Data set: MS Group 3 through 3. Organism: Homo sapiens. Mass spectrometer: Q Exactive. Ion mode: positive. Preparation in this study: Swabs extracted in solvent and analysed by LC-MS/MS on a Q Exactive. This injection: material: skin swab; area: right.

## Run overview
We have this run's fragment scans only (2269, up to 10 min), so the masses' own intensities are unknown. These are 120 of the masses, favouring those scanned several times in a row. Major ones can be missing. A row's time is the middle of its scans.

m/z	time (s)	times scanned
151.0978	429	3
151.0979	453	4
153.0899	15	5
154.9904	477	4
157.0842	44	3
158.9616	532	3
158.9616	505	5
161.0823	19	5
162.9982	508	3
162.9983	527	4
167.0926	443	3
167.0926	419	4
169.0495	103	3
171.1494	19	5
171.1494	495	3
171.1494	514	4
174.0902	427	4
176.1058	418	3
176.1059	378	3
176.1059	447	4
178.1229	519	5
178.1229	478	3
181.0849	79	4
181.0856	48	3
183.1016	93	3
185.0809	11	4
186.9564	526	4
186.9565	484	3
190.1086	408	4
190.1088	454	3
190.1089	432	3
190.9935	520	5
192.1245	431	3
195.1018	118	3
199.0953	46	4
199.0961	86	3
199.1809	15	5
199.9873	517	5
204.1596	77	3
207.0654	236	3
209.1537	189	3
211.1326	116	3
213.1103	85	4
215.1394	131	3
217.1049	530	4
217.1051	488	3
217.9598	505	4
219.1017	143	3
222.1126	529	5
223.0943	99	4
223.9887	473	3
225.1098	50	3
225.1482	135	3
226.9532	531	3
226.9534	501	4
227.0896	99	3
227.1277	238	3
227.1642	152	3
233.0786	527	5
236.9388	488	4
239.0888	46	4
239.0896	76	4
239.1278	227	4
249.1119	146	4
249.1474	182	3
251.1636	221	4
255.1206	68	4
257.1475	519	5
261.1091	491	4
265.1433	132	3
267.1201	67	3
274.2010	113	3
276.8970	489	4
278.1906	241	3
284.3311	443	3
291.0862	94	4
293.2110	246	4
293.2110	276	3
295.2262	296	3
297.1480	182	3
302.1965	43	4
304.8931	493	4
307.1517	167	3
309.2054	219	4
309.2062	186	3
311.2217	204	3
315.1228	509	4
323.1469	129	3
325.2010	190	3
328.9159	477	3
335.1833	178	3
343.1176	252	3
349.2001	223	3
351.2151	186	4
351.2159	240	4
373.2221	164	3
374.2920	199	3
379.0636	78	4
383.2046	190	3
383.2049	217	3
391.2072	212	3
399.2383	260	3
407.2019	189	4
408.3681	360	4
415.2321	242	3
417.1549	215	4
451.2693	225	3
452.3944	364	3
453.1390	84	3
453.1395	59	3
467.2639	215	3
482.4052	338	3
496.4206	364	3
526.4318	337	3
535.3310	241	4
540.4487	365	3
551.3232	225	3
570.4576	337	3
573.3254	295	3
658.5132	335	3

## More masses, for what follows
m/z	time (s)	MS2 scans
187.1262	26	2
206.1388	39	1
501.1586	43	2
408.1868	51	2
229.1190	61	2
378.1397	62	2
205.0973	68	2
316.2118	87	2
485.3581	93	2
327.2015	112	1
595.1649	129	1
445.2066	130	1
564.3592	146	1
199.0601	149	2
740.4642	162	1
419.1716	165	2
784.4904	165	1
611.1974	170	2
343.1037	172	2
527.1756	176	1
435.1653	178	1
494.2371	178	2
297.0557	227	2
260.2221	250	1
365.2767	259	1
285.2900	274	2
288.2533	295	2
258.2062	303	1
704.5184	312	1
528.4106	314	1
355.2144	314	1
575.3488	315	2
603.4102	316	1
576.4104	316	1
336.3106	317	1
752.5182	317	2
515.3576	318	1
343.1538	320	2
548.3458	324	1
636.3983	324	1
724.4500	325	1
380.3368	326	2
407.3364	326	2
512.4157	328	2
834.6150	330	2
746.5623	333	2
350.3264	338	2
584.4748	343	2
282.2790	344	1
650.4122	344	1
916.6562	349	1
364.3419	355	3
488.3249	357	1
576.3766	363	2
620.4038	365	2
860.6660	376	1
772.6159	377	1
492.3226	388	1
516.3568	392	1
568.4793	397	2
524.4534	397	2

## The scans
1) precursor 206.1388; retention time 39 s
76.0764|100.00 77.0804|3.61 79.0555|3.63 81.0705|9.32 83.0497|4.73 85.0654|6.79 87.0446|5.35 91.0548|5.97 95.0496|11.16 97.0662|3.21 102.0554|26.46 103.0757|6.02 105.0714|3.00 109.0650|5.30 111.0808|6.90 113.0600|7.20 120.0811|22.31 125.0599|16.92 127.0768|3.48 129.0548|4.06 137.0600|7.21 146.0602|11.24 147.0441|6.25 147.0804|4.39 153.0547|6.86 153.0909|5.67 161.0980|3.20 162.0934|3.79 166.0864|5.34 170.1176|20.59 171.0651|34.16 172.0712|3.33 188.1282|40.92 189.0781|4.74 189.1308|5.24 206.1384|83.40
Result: Peaks explained: 188.1282 C9H18NO3+, 76.0764 C3H10NO+. [M+H]+ of C9H19NO4, probably Dexpanthenol, CC(C)(CO)C(O)C(=O)NCCCO. Confidence 0.79.
Possible structures for C9H19NO4 [M+H]+ (probability):
Dexpanthenol, CC(C)(CO)C(O)C(=O)NCCCO: 0.79
not listed: 0.21

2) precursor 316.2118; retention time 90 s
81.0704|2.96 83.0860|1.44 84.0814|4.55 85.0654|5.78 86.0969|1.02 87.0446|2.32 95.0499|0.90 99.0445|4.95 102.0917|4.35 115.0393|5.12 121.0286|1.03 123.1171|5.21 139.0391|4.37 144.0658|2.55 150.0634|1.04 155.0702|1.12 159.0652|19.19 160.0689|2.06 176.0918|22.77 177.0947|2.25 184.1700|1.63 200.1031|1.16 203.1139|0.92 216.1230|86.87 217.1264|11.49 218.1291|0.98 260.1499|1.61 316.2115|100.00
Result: Tentatively COC(=O)CCC(=O)OCCN1C(C)(C)CC(O)CC1(C)C (C16H29NO5, [M+H]+). Confidence 0.65.
Possible structures for C16H29NO5 [M+H]+ (probability):
COC(=O)CCC(=O)OCCN1C(C)(C)CC(O)CC1(C)C: 0.65
C=C(CC(=O)OC)OOCCN1C(C)(C)CC(O)CC1(C)C: 0.06
COC(=O)CCC(=O)OCCN1C(C)(C)CCC(O)C1(C)C: 0.03
not listed: 0.26

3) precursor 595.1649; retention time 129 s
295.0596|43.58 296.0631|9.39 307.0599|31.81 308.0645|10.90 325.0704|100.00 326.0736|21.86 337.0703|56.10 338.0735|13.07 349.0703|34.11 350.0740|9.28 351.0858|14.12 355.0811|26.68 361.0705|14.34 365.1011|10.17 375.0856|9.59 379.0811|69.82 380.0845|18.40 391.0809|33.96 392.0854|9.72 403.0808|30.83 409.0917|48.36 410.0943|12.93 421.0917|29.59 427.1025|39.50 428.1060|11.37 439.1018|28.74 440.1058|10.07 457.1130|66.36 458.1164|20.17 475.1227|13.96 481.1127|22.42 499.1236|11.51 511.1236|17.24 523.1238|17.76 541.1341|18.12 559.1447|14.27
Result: Level 2: Vicenin 2 | C27H30O15 | [M+H]+ | O=c1cc(-c2ccc(O)cc2)oc2c(C3OC(CO)C(O)C(O)C3O)c(O)c(C3OC(CO)C(O)C(O)C3O)c(O)c12 Alternative with the same formula: 5,7-dihydroxy-3-(4-hydroxyphenyl)-6,8-bis[3,4,5-trihydroxy-6-(hydroxymethyl)oxan-2-yl]chromen-4-one (O=c1c(-c2ccc(O)cc2)coc2c(C3OC(CO)C(O)C(O)C3O)c(O)c(C3OC(CO)C(O)C(O)C3O)c(O)c12).

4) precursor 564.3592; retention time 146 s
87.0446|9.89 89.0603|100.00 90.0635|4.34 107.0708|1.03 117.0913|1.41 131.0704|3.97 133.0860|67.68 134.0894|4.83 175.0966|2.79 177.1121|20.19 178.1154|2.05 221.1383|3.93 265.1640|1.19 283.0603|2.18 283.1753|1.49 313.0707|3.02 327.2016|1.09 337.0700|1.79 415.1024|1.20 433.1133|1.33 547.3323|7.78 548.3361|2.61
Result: Neutral formula C24H50O13 ([M+NH4]+); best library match dodecaethylene glycol, SMILES OCCOCCOCCOCCOCCOCCOCCOCCOCCOCCOCCOCCO.

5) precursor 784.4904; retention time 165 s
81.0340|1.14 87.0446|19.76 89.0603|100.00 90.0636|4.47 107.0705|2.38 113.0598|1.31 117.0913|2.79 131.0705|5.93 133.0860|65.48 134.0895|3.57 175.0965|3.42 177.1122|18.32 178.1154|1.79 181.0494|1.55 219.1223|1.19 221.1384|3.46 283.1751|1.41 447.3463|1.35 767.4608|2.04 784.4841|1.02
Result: Peaks explained: 177.1122 C8H17O4+, 133.0860 C6H13O3+, 89.0603 C4H9O2+, 87.0446 C4H7O2+. [M+NH4]+ of C34H70O18, probably HO-PEG17-OH, OCCOCCOCCOCCOCCOCCOCCOCCOCCOCCOCCOCCOCCOCCOCCOCCOCCO. Confidence 0.87. Class: Organooxygen compounds.
Possible structures for C34H70O18 [M+NH4]+ (probability):
HO-PEG17-OH, OCCOCCOCCOCCOCCOCCOCCOCCOCCOCCOCCOCCOCCOCCOCCOCCOCCO: 0.87
not listed: 0.13

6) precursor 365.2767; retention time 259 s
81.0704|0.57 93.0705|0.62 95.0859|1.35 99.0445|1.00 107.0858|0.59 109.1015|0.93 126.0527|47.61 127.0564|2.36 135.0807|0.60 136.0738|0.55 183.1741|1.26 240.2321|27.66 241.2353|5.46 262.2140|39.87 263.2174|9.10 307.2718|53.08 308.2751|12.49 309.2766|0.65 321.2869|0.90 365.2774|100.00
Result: Fragment formulas: 307.2718 C17H36N2NaO+, 262.2140 C15H29NNaO+, 240.2321 C15H30NO+, 126.0527 C4H9NNaO2+. Lauramidopropyl betaine, CCCCCCCCCCCC(=O)NCCC[N+](C)(C)CC(=O)[O-] or a close isomer (C19H38N2O3, [M+Na]+). Confidence 0.92.

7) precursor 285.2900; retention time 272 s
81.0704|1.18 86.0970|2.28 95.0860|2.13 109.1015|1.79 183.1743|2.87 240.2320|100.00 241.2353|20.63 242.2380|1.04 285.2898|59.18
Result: [M+H]+ of C17H36N2O; probably N-[3-(Dimethylamino)propyl]dodecanamide, CCCCCCCCCCCC(=O)NCCCN(C)C or a near isomer. Confidence 0.90.

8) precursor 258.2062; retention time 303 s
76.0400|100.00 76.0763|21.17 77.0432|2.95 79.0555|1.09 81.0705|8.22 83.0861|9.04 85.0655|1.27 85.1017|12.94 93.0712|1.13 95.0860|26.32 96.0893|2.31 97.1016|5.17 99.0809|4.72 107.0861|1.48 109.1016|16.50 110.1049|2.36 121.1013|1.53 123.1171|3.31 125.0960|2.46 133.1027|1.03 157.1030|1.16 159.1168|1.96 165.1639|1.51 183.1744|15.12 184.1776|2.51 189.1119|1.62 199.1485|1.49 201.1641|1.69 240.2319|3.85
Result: [M+H]+ of C14H27NO3. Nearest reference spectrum N-Lauroylglycine, CCCCCCCCCCCC(=O)NCC(=O)O; the fit is partial, so an isomer is as likely. Chain isomers are possible.

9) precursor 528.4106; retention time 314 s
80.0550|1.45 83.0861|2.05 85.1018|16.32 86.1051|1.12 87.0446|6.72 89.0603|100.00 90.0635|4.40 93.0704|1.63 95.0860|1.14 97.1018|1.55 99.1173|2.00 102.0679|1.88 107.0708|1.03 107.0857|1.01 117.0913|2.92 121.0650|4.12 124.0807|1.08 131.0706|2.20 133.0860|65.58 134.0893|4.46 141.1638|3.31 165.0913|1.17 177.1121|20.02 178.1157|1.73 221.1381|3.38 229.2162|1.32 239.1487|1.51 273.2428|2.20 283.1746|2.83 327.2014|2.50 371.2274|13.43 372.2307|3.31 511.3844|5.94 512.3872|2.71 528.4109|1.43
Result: [M+NH4]+ of C26H54O9; a weak lead is CCCCCCCCCCOCCOCCOCCOCCOCCOCCOCCOCCO or something close to it. Confidence 0.68.

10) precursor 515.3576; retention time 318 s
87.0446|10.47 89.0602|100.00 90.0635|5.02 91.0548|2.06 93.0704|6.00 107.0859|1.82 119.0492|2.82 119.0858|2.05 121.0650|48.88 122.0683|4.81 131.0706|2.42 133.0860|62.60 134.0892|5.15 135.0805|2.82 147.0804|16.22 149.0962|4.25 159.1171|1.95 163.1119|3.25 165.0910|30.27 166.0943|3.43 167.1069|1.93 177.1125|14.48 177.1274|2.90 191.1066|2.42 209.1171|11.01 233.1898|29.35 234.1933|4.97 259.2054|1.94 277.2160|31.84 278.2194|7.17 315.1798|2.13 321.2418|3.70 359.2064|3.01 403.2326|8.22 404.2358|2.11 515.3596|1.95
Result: Assigned ions: 277.2160 C18H29O2+, 233.1898 C16H25O+, 165.0910 C10H13O2+, 121.0650 C8H9O+. Tentatively CC(C)(C)CC(C)(C)c1ccc(OCCOCCOCCOCCOCCOCCOCCO)cc1 (C28H50O8, [M+H]+). Confidence 0.70.
Possible structures for C28H50O8 [M+H]+ (probability):
CC(C)(C)CC(C)(C)c1ccc(OCCOCCOCCOCCOCCOCCOCCO)cc1: 0.70
not listed: 0.30

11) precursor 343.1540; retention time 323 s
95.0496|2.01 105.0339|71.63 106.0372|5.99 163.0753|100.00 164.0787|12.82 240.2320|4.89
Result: Fragments: 163.0753 C10H11O2+, 105.0339 C7H5O+. Tentatively Di(propylene glycol) dibenzoate, CC(COCC(C)OC(=O)c1ccccc1)OC(=O)c1ccccc1 (C20H22O5, [M+H]+). Confidence 0.61.
Possible structures for C20H22O5 [M+H]+ (probability):
Di(propylene glycol) dibenzoate, CC(COCC(C)OC(=O)c1ccccc1)OC(=O)c1ccccc1: 0.61
2-(2-benzoyloxypropoxy)propyl benzoate, CC(COC(=O)c1ccccc1)OCC(C)OC(=O)c1ccccc1: 0.11
3-(3-benzoyloxypropoxy)propyl benzoate, O=C(OCCCOCCCOC(=O)c1ccccc1)c1ccccc1: 0.10
2-(1-benzoyloxypropan-2-yloxy)propyl benzoate, CC(COC(=O)c1ccccc1)OC(C)COC(=O)c1ccccc1: 0.09
not listed: 0.09

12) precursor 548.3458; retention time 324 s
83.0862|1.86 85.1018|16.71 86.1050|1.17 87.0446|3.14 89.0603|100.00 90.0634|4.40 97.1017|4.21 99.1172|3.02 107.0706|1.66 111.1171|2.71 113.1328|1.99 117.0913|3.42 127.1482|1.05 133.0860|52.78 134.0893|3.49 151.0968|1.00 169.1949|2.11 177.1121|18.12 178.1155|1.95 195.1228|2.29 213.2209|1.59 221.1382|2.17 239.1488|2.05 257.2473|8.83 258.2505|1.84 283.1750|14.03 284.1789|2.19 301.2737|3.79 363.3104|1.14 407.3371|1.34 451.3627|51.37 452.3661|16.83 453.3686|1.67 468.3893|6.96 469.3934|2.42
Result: [M+NH4]+ of C24H50O10S; a weak lead is CCCCCCCCCCCCOCCOCCOCCOCCOCCOCCOS(=O)(=O)O or something close to it. Confidence 0.70. Class: Organic sulfuric acids and derivatives.

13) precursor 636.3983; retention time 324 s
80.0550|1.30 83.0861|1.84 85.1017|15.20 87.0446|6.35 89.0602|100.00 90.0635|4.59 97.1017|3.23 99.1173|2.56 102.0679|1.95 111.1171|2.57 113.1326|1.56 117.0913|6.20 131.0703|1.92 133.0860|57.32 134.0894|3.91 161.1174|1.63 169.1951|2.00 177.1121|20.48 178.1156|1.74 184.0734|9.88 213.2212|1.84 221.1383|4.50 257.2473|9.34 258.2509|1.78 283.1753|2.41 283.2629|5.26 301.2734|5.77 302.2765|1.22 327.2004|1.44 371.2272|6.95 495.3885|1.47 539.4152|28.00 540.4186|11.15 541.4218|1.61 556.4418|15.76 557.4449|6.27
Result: Peaks explained: 539.4152 C28H59O9+, 177.1121 C8H17O4+, 133.0860 C6H13O3+, 89.0602 C4H9O2+. [M+NH4]+ of C28H58O12S; probably CCCCCCCCCCCCOCCOCCOCCOCCOCCOCCOCCOCCOS(=O)(=O)O or a near isomer. Confidence 0.71. Class: Organic sulfuric acids and derivatives.

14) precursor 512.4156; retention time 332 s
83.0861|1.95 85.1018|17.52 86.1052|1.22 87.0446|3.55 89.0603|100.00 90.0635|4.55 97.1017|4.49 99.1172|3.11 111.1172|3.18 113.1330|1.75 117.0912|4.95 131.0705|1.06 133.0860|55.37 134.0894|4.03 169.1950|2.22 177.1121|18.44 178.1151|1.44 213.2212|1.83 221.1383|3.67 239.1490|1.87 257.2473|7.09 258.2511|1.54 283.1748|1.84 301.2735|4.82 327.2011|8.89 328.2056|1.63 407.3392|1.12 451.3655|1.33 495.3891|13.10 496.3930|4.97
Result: [M+NH4]+ of C26H54O8; probably Dodecylheptaglycol, CCCCCCCCCCCCOCCOCCOCCOCCOCCOCCOCCO or a near isomer. Confidence 0.70.

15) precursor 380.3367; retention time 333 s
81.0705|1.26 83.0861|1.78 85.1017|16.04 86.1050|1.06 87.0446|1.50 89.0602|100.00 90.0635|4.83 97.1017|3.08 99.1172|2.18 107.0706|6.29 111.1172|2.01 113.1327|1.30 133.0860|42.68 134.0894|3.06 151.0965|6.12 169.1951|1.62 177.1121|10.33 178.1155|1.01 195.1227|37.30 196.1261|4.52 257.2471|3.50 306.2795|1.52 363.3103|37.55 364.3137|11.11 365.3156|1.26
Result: [M+NH4]+ of C20H42O5; probably 3,6,9,12-Tetraoxatetracosan-1-ol, CCCCCCCCCCCCOCCOCCOCCOCCO or a near isomer. Confidence 0.82.

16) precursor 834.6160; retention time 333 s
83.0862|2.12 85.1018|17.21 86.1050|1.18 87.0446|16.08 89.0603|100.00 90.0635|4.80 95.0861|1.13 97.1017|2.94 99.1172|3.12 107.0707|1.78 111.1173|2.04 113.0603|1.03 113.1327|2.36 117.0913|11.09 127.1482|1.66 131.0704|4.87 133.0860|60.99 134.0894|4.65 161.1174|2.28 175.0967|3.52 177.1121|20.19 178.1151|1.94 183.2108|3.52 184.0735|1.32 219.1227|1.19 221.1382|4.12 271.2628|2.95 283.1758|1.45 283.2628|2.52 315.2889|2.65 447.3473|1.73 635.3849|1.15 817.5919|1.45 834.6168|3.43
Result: [M+NH4]+ of C41H84O15; a weak lead is CCCCCCCCCCCCCOCCOCCOCCOCCOCCOCCOCCOCCOCCOCCOCCOCCOCCOCCO or something close to it. Confidence 0.51.
Possible structures for C41H84O15 [M+NH4]+ (probability):
CCCCCCCCCCCCCOCCOCCOCCOCCOCCOCCOCCOCCOCCOCCOCCOCCOCCOCCO: 0.37
CC(C)CCCCCCCCCCOCCOCCOCCOCCOCCOCCOCCOCCOCCOCCOCCOCCOCCOCCO: 0.05
not listed: 0.58

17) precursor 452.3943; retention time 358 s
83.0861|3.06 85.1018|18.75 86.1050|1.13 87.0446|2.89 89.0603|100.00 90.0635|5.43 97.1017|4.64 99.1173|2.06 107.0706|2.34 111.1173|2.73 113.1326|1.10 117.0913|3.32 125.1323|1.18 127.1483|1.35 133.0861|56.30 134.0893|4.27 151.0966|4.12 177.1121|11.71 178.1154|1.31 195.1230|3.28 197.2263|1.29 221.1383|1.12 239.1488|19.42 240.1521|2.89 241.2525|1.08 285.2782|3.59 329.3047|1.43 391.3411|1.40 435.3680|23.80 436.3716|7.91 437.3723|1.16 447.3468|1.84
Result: [M+NH4]+ of C24H50O6; a weak lead is CCCCCCCCCCCCCCOCCOCCOCCOCCOCCO or something close to it. Confidence 0.55.

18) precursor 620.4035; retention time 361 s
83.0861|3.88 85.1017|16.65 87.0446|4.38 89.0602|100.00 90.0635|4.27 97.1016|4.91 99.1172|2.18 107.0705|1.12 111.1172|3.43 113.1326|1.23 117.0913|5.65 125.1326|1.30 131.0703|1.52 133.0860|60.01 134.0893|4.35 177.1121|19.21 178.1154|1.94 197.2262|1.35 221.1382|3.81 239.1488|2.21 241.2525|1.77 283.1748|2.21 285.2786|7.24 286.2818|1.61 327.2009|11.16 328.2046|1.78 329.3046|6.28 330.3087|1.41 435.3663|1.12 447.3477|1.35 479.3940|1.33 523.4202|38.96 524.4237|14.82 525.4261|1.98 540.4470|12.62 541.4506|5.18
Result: Fragment formulas: 523.4202 C28H59O8+, 133.0860 C6H13O3+, 89.0602 C4H9O2+. [M+NH4]+ of C28H58O11S; probably CCCCCCCCCCCCCCOCCOCCOCCOCCOCCOCCOCCOS(=O)(=O)O or a near isomer. Confidence 0.72. Class: Organic sulfuric acids and derivatives.

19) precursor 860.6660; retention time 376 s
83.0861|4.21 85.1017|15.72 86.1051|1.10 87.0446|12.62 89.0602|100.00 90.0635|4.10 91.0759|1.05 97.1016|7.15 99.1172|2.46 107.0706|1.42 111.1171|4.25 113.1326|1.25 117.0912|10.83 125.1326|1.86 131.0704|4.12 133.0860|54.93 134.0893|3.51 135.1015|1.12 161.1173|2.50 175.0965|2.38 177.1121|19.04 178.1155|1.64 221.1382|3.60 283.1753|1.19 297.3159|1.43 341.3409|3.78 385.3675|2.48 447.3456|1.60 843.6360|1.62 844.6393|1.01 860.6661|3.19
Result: Fragment formulas: 177.1121 C8H17O4+, 133.0860 C6H13O3+, 117.0912 C6H13O2+, 89.0602 C4H9O2+, 87.0446 C4H7O2+, 85.1017 C6H13+. [M+NH4]+ of C44H90O14; a weak lead is CCCCCCCCCCCCCCCCCCOCCOCCOCCOCCOCCOCCOCCOCCOCCOCCOCCOCCOCCO or something close to it. Confidence 0.60.

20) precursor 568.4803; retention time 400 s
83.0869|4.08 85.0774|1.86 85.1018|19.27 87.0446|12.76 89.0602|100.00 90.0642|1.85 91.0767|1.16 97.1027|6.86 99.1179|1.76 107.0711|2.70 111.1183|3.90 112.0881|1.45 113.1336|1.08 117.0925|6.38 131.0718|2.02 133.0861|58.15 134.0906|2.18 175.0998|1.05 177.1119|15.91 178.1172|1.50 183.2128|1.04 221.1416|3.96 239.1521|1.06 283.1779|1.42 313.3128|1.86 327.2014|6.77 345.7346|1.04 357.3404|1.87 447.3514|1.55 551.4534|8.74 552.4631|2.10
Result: [M+NH4]+ of C30H62O8; a weak lead is CCCCCCCCCCCCCCCCOCCOCCOCCOCCOCCOCCOCCO or something close to it. Confidence 0.70. Class: Organooxygen compounds.

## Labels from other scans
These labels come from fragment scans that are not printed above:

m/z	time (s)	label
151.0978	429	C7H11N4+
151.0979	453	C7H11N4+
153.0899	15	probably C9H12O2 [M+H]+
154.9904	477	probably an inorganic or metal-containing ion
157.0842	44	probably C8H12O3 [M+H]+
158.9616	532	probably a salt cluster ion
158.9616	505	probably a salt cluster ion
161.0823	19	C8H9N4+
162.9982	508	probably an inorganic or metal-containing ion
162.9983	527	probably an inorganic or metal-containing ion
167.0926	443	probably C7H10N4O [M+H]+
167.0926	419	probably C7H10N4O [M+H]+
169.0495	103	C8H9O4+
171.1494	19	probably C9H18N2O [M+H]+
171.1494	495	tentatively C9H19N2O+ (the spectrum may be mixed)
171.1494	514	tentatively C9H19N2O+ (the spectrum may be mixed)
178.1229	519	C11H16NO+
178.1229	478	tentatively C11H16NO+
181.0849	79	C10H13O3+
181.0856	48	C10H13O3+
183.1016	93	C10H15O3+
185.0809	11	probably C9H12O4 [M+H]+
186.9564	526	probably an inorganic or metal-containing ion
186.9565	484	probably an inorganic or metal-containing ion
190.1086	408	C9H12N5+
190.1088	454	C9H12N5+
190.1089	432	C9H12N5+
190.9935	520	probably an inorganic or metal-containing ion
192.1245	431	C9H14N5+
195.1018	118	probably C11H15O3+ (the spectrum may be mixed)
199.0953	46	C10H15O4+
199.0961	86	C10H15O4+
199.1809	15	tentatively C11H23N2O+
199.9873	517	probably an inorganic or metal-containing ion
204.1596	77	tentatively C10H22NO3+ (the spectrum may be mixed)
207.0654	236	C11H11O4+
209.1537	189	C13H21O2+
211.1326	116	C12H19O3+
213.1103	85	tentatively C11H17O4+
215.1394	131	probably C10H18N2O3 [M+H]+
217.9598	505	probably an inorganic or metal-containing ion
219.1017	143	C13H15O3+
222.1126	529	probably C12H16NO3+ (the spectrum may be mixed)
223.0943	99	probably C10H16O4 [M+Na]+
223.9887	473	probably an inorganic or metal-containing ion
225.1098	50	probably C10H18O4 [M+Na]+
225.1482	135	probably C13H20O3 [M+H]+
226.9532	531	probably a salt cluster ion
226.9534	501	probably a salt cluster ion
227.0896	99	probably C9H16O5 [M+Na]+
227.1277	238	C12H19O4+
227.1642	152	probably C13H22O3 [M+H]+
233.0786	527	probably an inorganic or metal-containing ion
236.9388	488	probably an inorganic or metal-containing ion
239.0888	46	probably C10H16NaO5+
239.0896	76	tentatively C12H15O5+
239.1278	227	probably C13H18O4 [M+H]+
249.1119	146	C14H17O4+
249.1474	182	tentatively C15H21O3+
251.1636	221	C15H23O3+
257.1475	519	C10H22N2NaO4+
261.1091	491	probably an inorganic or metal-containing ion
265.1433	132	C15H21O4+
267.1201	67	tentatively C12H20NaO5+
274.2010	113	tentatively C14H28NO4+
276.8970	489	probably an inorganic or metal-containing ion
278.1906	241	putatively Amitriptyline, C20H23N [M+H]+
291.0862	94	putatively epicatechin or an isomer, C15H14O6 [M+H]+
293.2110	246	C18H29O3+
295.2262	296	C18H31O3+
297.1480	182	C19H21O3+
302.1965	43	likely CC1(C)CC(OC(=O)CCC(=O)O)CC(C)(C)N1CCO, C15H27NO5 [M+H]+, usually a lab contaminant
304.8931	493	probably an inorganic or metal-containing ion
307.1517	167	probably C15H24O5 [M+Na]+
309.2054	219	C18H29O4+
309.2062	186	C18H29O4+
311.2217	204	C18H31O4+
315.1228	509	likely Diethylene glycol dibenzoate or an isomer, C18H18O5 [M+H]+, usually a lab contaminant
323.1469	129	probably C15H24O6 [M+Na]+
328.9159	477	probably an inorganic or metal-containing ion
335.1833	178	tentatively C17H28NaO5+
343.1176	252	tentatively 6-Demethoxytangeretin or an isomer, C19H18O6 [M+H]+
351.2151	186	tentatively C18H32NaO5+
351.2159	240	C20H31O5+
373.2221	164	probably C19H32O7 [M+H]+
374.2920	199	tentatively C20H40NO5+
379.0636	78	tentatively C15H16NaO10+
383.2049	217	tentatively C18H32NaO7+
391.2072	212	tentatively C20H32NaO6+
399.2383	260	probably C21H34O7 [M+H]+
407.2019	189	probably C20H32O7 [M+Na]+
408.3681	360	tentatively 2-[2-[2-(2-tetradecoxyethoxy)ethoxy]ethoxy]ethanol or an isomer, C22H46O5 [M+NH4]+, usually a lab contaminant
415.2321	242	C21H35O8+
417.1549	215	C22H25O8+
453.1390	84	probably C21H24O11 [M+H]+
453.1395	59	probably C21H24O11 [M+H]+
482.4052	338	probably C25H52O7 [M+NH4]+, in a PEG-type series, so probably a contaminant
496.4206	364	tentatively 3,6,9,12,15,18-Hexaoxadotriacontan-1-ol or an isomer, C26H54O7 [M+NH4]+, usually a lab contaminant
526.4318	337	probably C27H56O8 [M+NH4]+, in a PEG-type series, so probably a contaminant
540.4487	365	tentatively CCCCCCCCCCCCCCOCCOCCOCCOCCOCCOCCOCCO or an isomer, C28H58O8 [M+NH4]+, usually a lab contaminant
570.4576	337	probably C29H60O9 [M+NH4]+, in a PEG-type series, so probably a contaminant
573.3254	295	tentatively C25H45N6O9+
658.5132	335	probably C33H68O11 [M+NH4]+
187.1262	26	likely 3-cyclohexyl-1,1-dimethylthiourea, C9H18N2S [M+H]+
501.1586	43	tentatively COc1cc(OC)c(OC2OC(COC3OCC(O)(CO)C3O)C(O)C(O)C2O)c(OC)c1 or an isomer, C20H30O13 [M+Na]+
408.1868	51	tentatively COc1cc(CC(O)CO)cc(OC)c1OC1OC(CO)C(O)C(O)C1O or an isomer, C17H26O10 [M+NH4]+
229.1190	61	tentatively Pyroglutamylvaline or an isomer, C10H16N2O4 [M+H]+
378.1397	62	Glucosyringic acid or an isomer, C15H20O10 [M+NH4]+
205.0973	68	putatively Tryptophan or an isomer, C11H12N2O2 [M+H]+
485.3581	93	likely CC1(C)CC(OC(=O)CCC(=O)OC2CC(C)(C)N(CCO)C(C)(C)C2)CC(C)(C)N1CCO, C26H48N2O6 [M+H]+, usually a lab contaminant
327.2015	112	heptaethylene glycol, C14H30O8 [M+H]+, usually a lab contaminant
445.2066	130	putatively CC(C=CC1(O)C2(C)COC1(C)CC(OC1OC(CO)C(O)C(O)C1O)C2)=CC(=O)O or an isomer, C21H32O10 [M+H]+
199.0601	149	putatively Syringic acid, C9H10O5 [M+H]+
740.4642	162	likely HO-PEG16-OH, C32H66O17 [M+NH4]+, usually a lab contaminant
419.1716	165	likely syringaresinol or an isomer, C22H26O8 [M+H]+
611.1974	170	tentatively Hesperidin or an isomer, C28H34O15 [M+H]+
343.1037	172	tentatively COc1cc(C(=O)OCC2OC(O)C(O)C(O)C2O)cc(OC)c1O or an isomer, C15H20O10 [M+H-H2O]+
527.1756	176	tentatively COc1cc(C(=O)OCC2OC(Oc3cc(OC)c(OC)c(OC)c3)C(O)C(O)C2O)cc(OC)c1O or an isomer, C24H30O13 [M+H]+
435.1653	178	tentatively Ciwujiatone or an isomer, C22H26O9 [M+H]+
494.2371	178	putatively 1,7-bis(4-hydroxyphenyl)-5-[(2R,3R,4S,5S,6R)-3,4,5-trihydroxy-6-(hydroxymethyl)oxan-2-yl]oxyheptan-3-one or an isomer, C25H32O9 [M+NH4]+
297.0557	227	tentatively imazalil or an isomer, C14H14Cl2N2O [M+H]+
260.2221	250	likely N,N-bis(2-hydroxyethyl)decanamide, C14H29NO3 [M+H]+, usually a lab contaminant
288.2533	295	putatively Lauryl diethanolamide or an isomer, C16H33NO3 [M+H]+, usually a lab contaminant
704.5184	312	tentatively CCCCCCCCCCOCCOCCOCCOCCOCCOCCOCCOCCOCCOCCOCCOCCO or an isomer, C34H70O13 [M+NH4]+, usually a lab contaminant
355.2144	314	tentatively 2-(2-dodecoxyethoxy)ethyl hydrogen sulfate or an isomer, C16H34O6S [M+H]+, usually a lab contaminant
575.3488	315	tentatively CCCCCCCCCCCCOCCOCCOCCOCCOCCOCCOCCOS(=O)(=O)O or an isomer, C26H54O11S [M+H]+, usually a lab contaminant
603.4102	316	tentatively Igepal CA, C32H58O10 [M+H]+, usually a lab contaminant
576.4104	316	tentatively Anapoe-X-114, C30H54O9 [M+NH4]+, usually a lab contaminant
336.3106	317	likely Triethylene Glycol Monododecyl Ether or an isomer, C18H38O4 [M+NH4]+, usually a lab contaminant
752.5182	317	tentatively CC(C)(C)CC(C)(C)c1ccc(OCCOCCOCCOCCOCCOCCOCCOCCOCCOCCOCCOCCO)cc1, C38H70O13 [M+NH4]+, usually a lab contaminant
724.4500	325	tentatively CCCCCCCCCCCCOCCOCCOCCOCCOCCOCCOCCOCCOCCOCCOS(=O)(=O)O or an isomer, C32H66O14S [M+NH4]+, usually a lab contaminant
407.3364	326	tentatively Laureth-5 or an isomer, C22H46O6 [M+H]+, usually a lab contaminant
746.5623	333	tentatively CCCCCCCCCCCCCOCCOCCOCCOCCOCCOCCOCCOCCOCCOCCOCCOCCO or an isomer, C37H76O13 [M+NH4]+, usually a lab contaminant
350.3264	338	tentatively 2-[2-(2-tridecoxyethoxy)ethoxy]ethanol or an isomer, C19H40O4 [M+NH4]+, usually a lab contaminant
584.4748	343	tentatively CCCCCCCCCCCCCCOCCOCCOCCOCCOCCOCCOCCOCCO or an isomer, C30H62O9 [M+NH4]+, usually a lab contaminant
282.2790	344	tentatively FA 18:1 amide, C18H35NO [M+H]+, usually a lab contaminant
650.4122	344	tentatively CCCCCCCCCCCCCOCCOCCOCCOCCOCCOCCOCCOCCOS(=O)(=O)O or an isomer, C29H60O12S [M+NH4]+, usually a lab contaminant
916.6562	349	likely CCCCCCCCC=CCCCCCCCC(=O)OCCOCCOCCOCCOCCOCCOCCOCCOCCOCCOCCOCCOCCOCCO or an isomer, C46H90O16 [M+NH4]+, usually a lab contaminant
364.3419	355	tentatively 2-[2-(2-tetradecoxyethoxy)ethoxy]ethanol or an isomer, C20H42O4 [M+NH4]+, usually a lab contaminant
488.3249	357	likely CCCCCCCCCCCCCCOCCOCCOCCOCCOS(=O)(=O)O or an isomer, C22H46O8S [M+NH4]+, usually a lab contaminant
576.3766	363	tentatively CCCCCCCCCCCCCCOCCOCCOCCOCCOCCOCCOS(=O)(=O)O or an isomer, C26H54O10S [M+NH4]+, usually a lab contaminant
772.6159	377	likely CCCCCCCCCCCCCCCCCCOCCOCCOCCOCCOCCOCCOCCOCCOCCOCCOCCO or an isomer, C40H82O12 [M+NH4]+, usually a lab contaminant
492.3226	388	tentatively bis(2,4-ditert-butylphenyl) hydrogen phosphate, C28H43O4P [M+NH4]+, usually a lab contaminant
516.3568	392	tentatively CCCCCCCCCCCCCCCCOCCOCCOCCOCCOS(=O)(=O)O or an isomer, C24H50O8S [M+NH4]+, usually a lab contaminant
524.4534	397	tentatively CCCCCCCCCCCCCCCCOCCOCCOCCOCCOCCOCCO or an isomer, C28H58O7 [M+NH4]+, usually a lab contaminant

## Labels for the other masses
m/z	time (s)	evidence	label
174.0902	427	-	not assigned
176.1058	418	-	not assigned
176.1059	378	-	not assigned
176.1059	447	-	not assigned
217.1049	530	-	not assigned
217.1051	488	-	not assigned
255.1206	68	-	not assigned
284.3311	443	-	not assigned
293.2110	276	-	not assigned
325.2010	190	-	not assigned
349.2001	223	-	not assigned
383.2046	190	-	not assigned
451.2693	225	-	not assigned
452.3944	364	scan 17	tentatively CCCCCCCCCCCCCCOCCOCCOCCOCCOCCO or an isomer, C24H50O6 [M+NH4]+, usually a lab contaminant
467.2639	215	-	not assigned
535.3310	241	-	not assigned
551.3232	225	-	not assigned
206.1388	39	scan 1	likely Dexpanthenol, C9H19NO4 [M+H]+
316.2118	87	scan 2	tentatively COC(=O)CCC(=O)OCCN1C(C)(C)CC(O)CC1(C)C, C16H29NO5 [M+H]+, usually a lab contaminant
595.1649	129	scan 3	putatively Vicenin 2 or an isomer, C27H30O15 [M+H]+
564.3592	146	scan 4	putatively dodecaethylene glycol, C24H50O13 [M+NH4]+, usually a lab contaminant
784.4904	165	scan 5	likely HO-PEG17-OH, C34H70O18 [M+NH4]+, usually a lab contaminant
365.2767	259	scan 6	Lauramidopropyl betaine or an isomer, C19H38N2O3 [M+Na]+, usually a lab contaminant
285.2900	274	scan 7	likely N-[3-(Dimethylamino)propyl]dodecanamide or an isomer, C17H36N2O [M+H]+, usually a lab contaminant
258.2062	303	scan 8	tentatively N-Lauroylglycine or an isomer, C14H27NO3 [M+H]+
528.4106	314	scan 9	tentatively CCCCCCCCCCOCCOCCOCCOCCOCCOCCOCCOCCO or an isomer, C26H54O9 [M+NH4]+, usually a lab contaminant
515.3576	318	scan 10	tentatively CC(C)(C)CC(C)(C)c1ccc(OCCOCCOCCOCCOCCOCCOCCO)cc1, C28H50O8 [M+H]+, usually a lab contaminant
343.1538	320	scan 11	tentatively Di(propylene glycol) dibenzoate, C20H22O5 [M+H]+, usually a lab contaminant
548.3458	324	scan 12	tentatively CCCCCCCCCCCCOCCOCCOCCOCCOCCOCCOS(=O)(=O)O or an isomer, C24H50O10S [M+NH4]+, usually a lab contaminant
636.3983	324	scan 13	likely CCCCCCCCCCCCOCCOCCOCCOCCOCCOCCOCCOCCOS(=O)(=O)O or an isomer, C28H58O12S [M+NH4]+, usually a lab contaminant
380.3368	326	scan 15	likely 3,6,9,12-Tetraoxatetracosan-1-ol or an isomer, C20H42O5 [M+NH4]+, usually a lab contaminant
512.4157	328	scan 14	likely Dodecylheptaglycol or an isomer, C26H54O8 [M+NH4]+, usually a lab contaminant
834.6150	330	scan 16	tentatively CCCCCCCCCCCCCOCCOCCOCCOCCOCCOCCOCCOCCOCCOCCOCCOCCOCCOCCO or an isomer, C41H84O15 [M+NH4]+, usually a lab contaminant
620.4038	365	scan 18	likely CCCCCCCCCCCCCCOCCOCCOCCOCCOCCOCCOCCOS(=O)(=O)O or an isomer, C28H58O11S [M+NH4]+, usually a lab contaminant
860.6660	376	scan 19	tentatively CCCCCCCCCCCCCCCCCCOCCOCCOCCOCCOCCOCCOCCOCCOCCOCCOCCOCCOCCO or an isomer, C44H90O14 [M+NH4]+, usually a lab contaminant
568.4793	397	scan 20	tentatively CCCCCCCCCCCCCCCCOCCOCCOCCOCCOCCOCCOCCO or an isomer, C30H62O8 [M+NH4]+, usually a lab contaminant

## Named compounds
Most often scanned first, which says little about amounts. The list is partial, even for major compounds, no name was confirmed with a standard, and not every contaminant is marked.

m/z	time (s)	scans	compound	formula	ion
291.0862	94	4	putatively epicatechin or an isomer	C15H14O6	[M+H]+
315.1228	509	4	likely Diethylene glycol dibenzoate or an isomer, usually a lab contaminant	C18H18O5	[M+H]+
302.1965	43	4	likely CC1(C)CC(OC(=O)CCC(=O)O)CC(C)(C)N1CCO, usually a lab contaminant	C15H27NO5	[M+H]+
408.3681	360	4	tentatively 2-[2-[2-(2-tetradecoxyethoxy)ethoxy]ethoxy]ethanol or an isomer, usually a lab contaminant	C22H46O5	[M+NH4]+
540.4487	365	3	tentatively CCCCCCCCCCCCCCOCCOCCOCCOCCOCCOCCOCCO or an isomer, usually a lab contaminant	C28H58O8	[M+NH4]+
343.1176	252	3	tentatively 6-Demethoxytangeretin or an isomer	C19H18O6	[M+H]+
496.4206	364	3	tentatively 3,6,9,12,15,18-Hexaoxadotriacontan-1-ol or an isomer, usually a lab contaminant	C26H54O7	[M+NH4]+
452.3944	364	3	tentatively CCCCCCCCCCCCCCOCCOCCOCCOCCOCCO or an isomer, usually a lab contaminant	C24H50O6	[M+NH4]+
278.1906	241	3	putatively Amitriptyline	C20H23N	[M+H]+
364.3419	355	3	tentatively 2-[2-(2-tetradecoxyethoxy)ethoxy]ethanol or an isomer, usually a lab contaminant	C20H42O4	[M+NH4]+
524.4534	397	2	tentatively CCCCCCCCCCCCCCCCOCCOCCOCCOCCOCCOCCO or an isomer, usually a lab contaminant	C28H58O7	[M+NH4]+
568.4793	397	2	tentatively CCCCCCCCCCCCCCCCOCCOCCOCCOCCOCCOCCOCCO or an isomer, usually a lab contaminant	C30H62O8	[M+NH4]+
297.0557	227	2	tentatively imazalil or an isomer	C14H14Cl2N2O	[M+H]+
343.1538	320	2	tentatively Di(propylene glycol) dibenzoate, usually a lab contaminant	C20H22O5	[M+H]+
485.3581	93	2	likely CC1(C)CC(OC(=O)CCC(=O)OC2CC(C)(C)N(CCO)C(C)(C)C2)CC(C)(C)N1CCO, usually a lab contaminant	C26H48N2O6	[M+H]+
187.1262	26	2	likely 3-cyclohexyl-1,1-dimethylthiourea	C9H18N2S	[M+H]+
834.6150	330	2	tentatively CCCCCCCCCCCCCOCCOCCOCCOCCOCCOCCOCCOCCOCCOCCOCCOCCOCCOCCO or an isomer, usually a lab contaminant	C41H84O15	[M+NH4]+
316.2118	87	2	tentatively COC(=O)CCC(=O)OCCN1C(C)(C)CC(O)CC1(C)C, usually a lab contaminant	C16H29NO5	[M+H]+
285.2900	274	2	likely N-[3-(Dimethylamino)propyl]dodecanamide or an isomer, usually a lab contaminant	C17H36N2O	[M+H]+
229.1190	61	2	tentatively Pyroglutamylvaline or an isomer	C10H16N2O4	[M+H]+
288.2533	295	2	putatively Lauryl diethanolamide or an isomer, usually a lab contaminant	C16H33NO3	[M+H]+
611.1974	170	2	tentatively Hesperidin or an isomer	C28H34O15	[M+H]+
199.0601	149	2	putatively Syringic acid	C9H10O5	[M+H]+
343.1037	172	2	tentatively COc1cc(C(=O)OCC2OC(O)C(O)C(O)C2O)cc(OC)c1O or an isomer	C15H20O10	[M+H-H2O]+
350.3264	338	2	tentatively 2-[2-(2-tridecoxyethoxy)ethoxy]ethanol or an isomer, usually a lab contaminant	C19H40O4	[M+NH4]+
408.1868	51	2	tentatively COc1cc(CC(O)CO)cc(OC)c1OC1OC(CO)C(O)C(O)C1O or an isomer	C17H26O10	[M+NH4]+
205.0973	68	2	putatively Tryptophan or an isomer	C11H12N2O2	[M+H]+
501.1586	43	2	tentatively COc1cc(OC)c(OC2OC(COC3OCC(O)(CO)C3O)C(O)C(O)C2O)c(OC)c1 or an isomer	C20H30O13	[M+Na]+
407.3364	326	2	tentatively Laureth-5 or an isomer, usually a lab contaminant	C22H46O6	[M+H]+
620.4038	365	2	likely CCCCCCCCCCCCCCOCCOCCOCCOCCOCCOCCOCCOS(=O)(=O)O or an isomer, usually a lab contaminant	C28H58O11S	[M+NH4]+
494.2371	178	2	putatively 1,7-bis(4-hydroxyphenyl)-5-[(2R,3R,4S,5S,6R)-3,4,5-trihydroxy-6-(hydroxymethyl)oxan-2-yl]oxyheptan-3-one or an isomer	C25H32O9	[M+NH4]+
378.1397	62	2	Glucosyringic acid or an isomer	C15H20O10	[M+NH4]+
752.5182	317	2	tentatively CC(C)(C)CC(C)(C)c1ccc(OCCOCCOCCOCCOCCOCCOCCOCCOCCOCCOCCOCCO)cc1, usually a lab contaminant	C38H70O13	[M+NH4]+
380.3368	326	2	likely 3,6,9,12-Tetraoxatetracosan-1-ol or an isomer, usually a lab contaminant	C20H42O5	[M+NH4]+
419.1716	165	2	likely syringaresinol or an isomer	C22H26O8	[M+H]+
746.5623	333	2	tentatively CCCCCCCCCCCCCOCCOCCOCCOCCOCCOCCOCCOCCOCCOCCOCCOCCO or an isomer, usually a lab contaminant	C37H76O13	[M+NH4]+
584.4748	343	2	tentatively CCCCCCCCCCCCCCOCCOCCOCCOCCOCCOCCOCCOCCO or an isomer, usually a lab contaminant	C30H62O9	[M+NH4]+
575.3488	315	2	tentatively CCCCCCCCCCCCOCCOCCOCCOCCOCCOCCOCCOS(=O)(=O)O or an isomer, usually a lab contaminant	C26H54O11S	[M+H]+
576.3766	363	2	tentatively CCCCCCCCCCCCCCOCCOCCOCCOCCOCCOCCOS(=O)(=O)O or an isomer, usually a lab contaminant	C26H54O10S	[M+NH4]+
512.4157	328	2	likely Dodecylheptaglycol or an isomer, usually a lab contaminant	C26H54O8	[M+NH4]+
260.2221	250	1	likely N,N-bis(2-hydroxyethyl)decanamide, usually a lab contaminant	C14H29NO3	[M+H]+
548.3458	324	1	tentatively CCCCCCCCCCCCOCCOCCOCCOCCOCCOCCOS(=O)(=O)O or an isomer, usually a lab contaminant	C24H50O10S	[M+NH4]+
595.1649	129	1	putatively Vicenin 2 or an isomer	C27H30O15	[M+H]+
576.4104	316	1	tentatively Anapoe-X-114, usually a lab contaminant	C30H54O9	[M+NH4]+
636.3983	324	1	likely CCCCCCCCCCCCOCCOCCOCCOCCOCCOCCOCCOCCOS(=O)(=O)O or an isomer, usually a lab contaminant	C28H58O12S	[M+NH4]+
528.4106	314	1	tentatively CCCCCCCCCCOCCOCCOCCOCCOCCOCCOCCOCCO or an isomer, usually a lab contaminant	C26H54O9	[M+NH4]+
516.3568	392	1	tentatively CCCCCCCCCCCCCCCCOCCOCCOCCOCCOS(=O)(=O)O or an isomer, usually a lab contaminant	C24H50O8S	[M+NH4]+
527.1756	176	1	tentatively COc1cc(C(=O)OCC2OC(Oc3cc(OC)c(OC)c(OC)c3)C(O)C(O)C2O)cc(OC)c1O or an isomer	C24H30O13	[M+H]+
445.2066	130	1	putatively CC(C=CC1(O)C2(C)COC1(C)CC(OC1OC(CO)C(O)C(O)C1O)C2)=CC(=O)O or an isomer	C21H32O10	[M+H]+
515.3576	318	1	tentatively CC(C)(C)CC(C)(C)c1ccc(OCCOCCOCCOCCOCCOCCOCCO)cc1, usually a lab contaminant	C28H50O8	[M+H]+
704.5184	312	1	tentatively CCCCCCCCCCOCCOCCOCCOCCOCCOCCOCCOCCOCCOCCOCCOCCO or an isomer, usually a lab contaminant	C34H70O13	[M+NH4]+
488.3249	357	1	likely CCCCCCCCCCCCCCOCCOCCOCCOCCOS(=O)(=O)O or an isomer, usually a lab contaminant	C22H46O8S	[M+NH4]+
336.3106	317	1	likely Triethylene Glycol Monododecyl Ether or an isomer, usually a lab contaminant	C18H38O4	[M+NH4]+
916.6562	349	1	likely CCCCCCCCC=CCCCCCCCC(=O)OCCOCCOCCOCCOCCOCCOCCOCCOCCOCCOCCOCCOCCOCCO or an isomer, usually a lab contaminant	C46H90O16	[M+NH4]+
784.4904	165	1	likely HO-PEG17-OH, usually a lab contaminant	C34H70O18	[M+NH4]+
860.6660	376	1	tentatively CCCCCCCCCCCCCCCCCCOCCOCCOCCOCCOCCOCCOCCOCCOCCOCCOCCOCCOCCO or an isomer, usually a lab contaminant	C44H90O14	[M+NH4]+
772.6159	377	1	likely CCCCCCCCCCCCCCCCCCOCCOCCOCCOCCOCCOCCOCCOCCOCCOCCOCCO or an isomer, usually a lab contaminant	C40H82O12	[M+NH4]+
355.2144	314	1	tentatively 2-(2-dodecoxyethoxy)ethyl hydrogen sulfate or an isomer, usually a lab contaminant	C16H34O6S	[M+H]+
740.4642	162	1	likely HO-PEG16-OH, usually a lab contaminant	C32H66O17	[M+NH4]+
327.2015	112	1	heptaethylene glycol, usually a lab contaminant	C14H30O8	[M+H]+
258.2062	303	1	tentatively N-Lauroylglycine or an isomer	C14H27NO3	[M+H]+
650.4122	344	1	tentatively CCCCCCCCCCCCCOCCOCCOCCOCCOCCOCCOCCOCCOS(=O)(=O)O or an isomer, usually a lab contaminant	C29H60O12S	[M+NH4]+
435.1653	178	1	tentatively Ciwujiatone or an isomer	C22H26O9	[M+H]+
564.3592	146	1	putatively dodecaethylene glycol, usually a lab contaminant	C24H50O13	[M+NH4]+
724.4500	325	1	tentatively CCCCCCCCCCCCOCCOCCOCCOCCOCCOCCOCCOCCOCCOCCOS(=O)(=O)O or an isomer, usually a lab contaminant	C32H66O14S	[M+NH4]+
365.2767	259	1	Lauramidopropyl betaine or an isomer, usually a lab contaminant	C19H38N2O3	[M+Na]+
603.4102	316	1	tentatively Igepal CA, usually a lab contaminant	C32H58O10	[M+H]+
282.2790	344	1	tentatively FA 18:1 amide, usually a lab contaminant	C18H35NO	[M+H]+
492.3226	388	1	tentatively bis(2,4-ditert-butylphenyl) hydrogen phosphate, usually a lab contaminant	C28H43O4P	[M+NH4]+
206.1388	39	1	likely Dexpanthenol	C9H19NO4	[M+H]+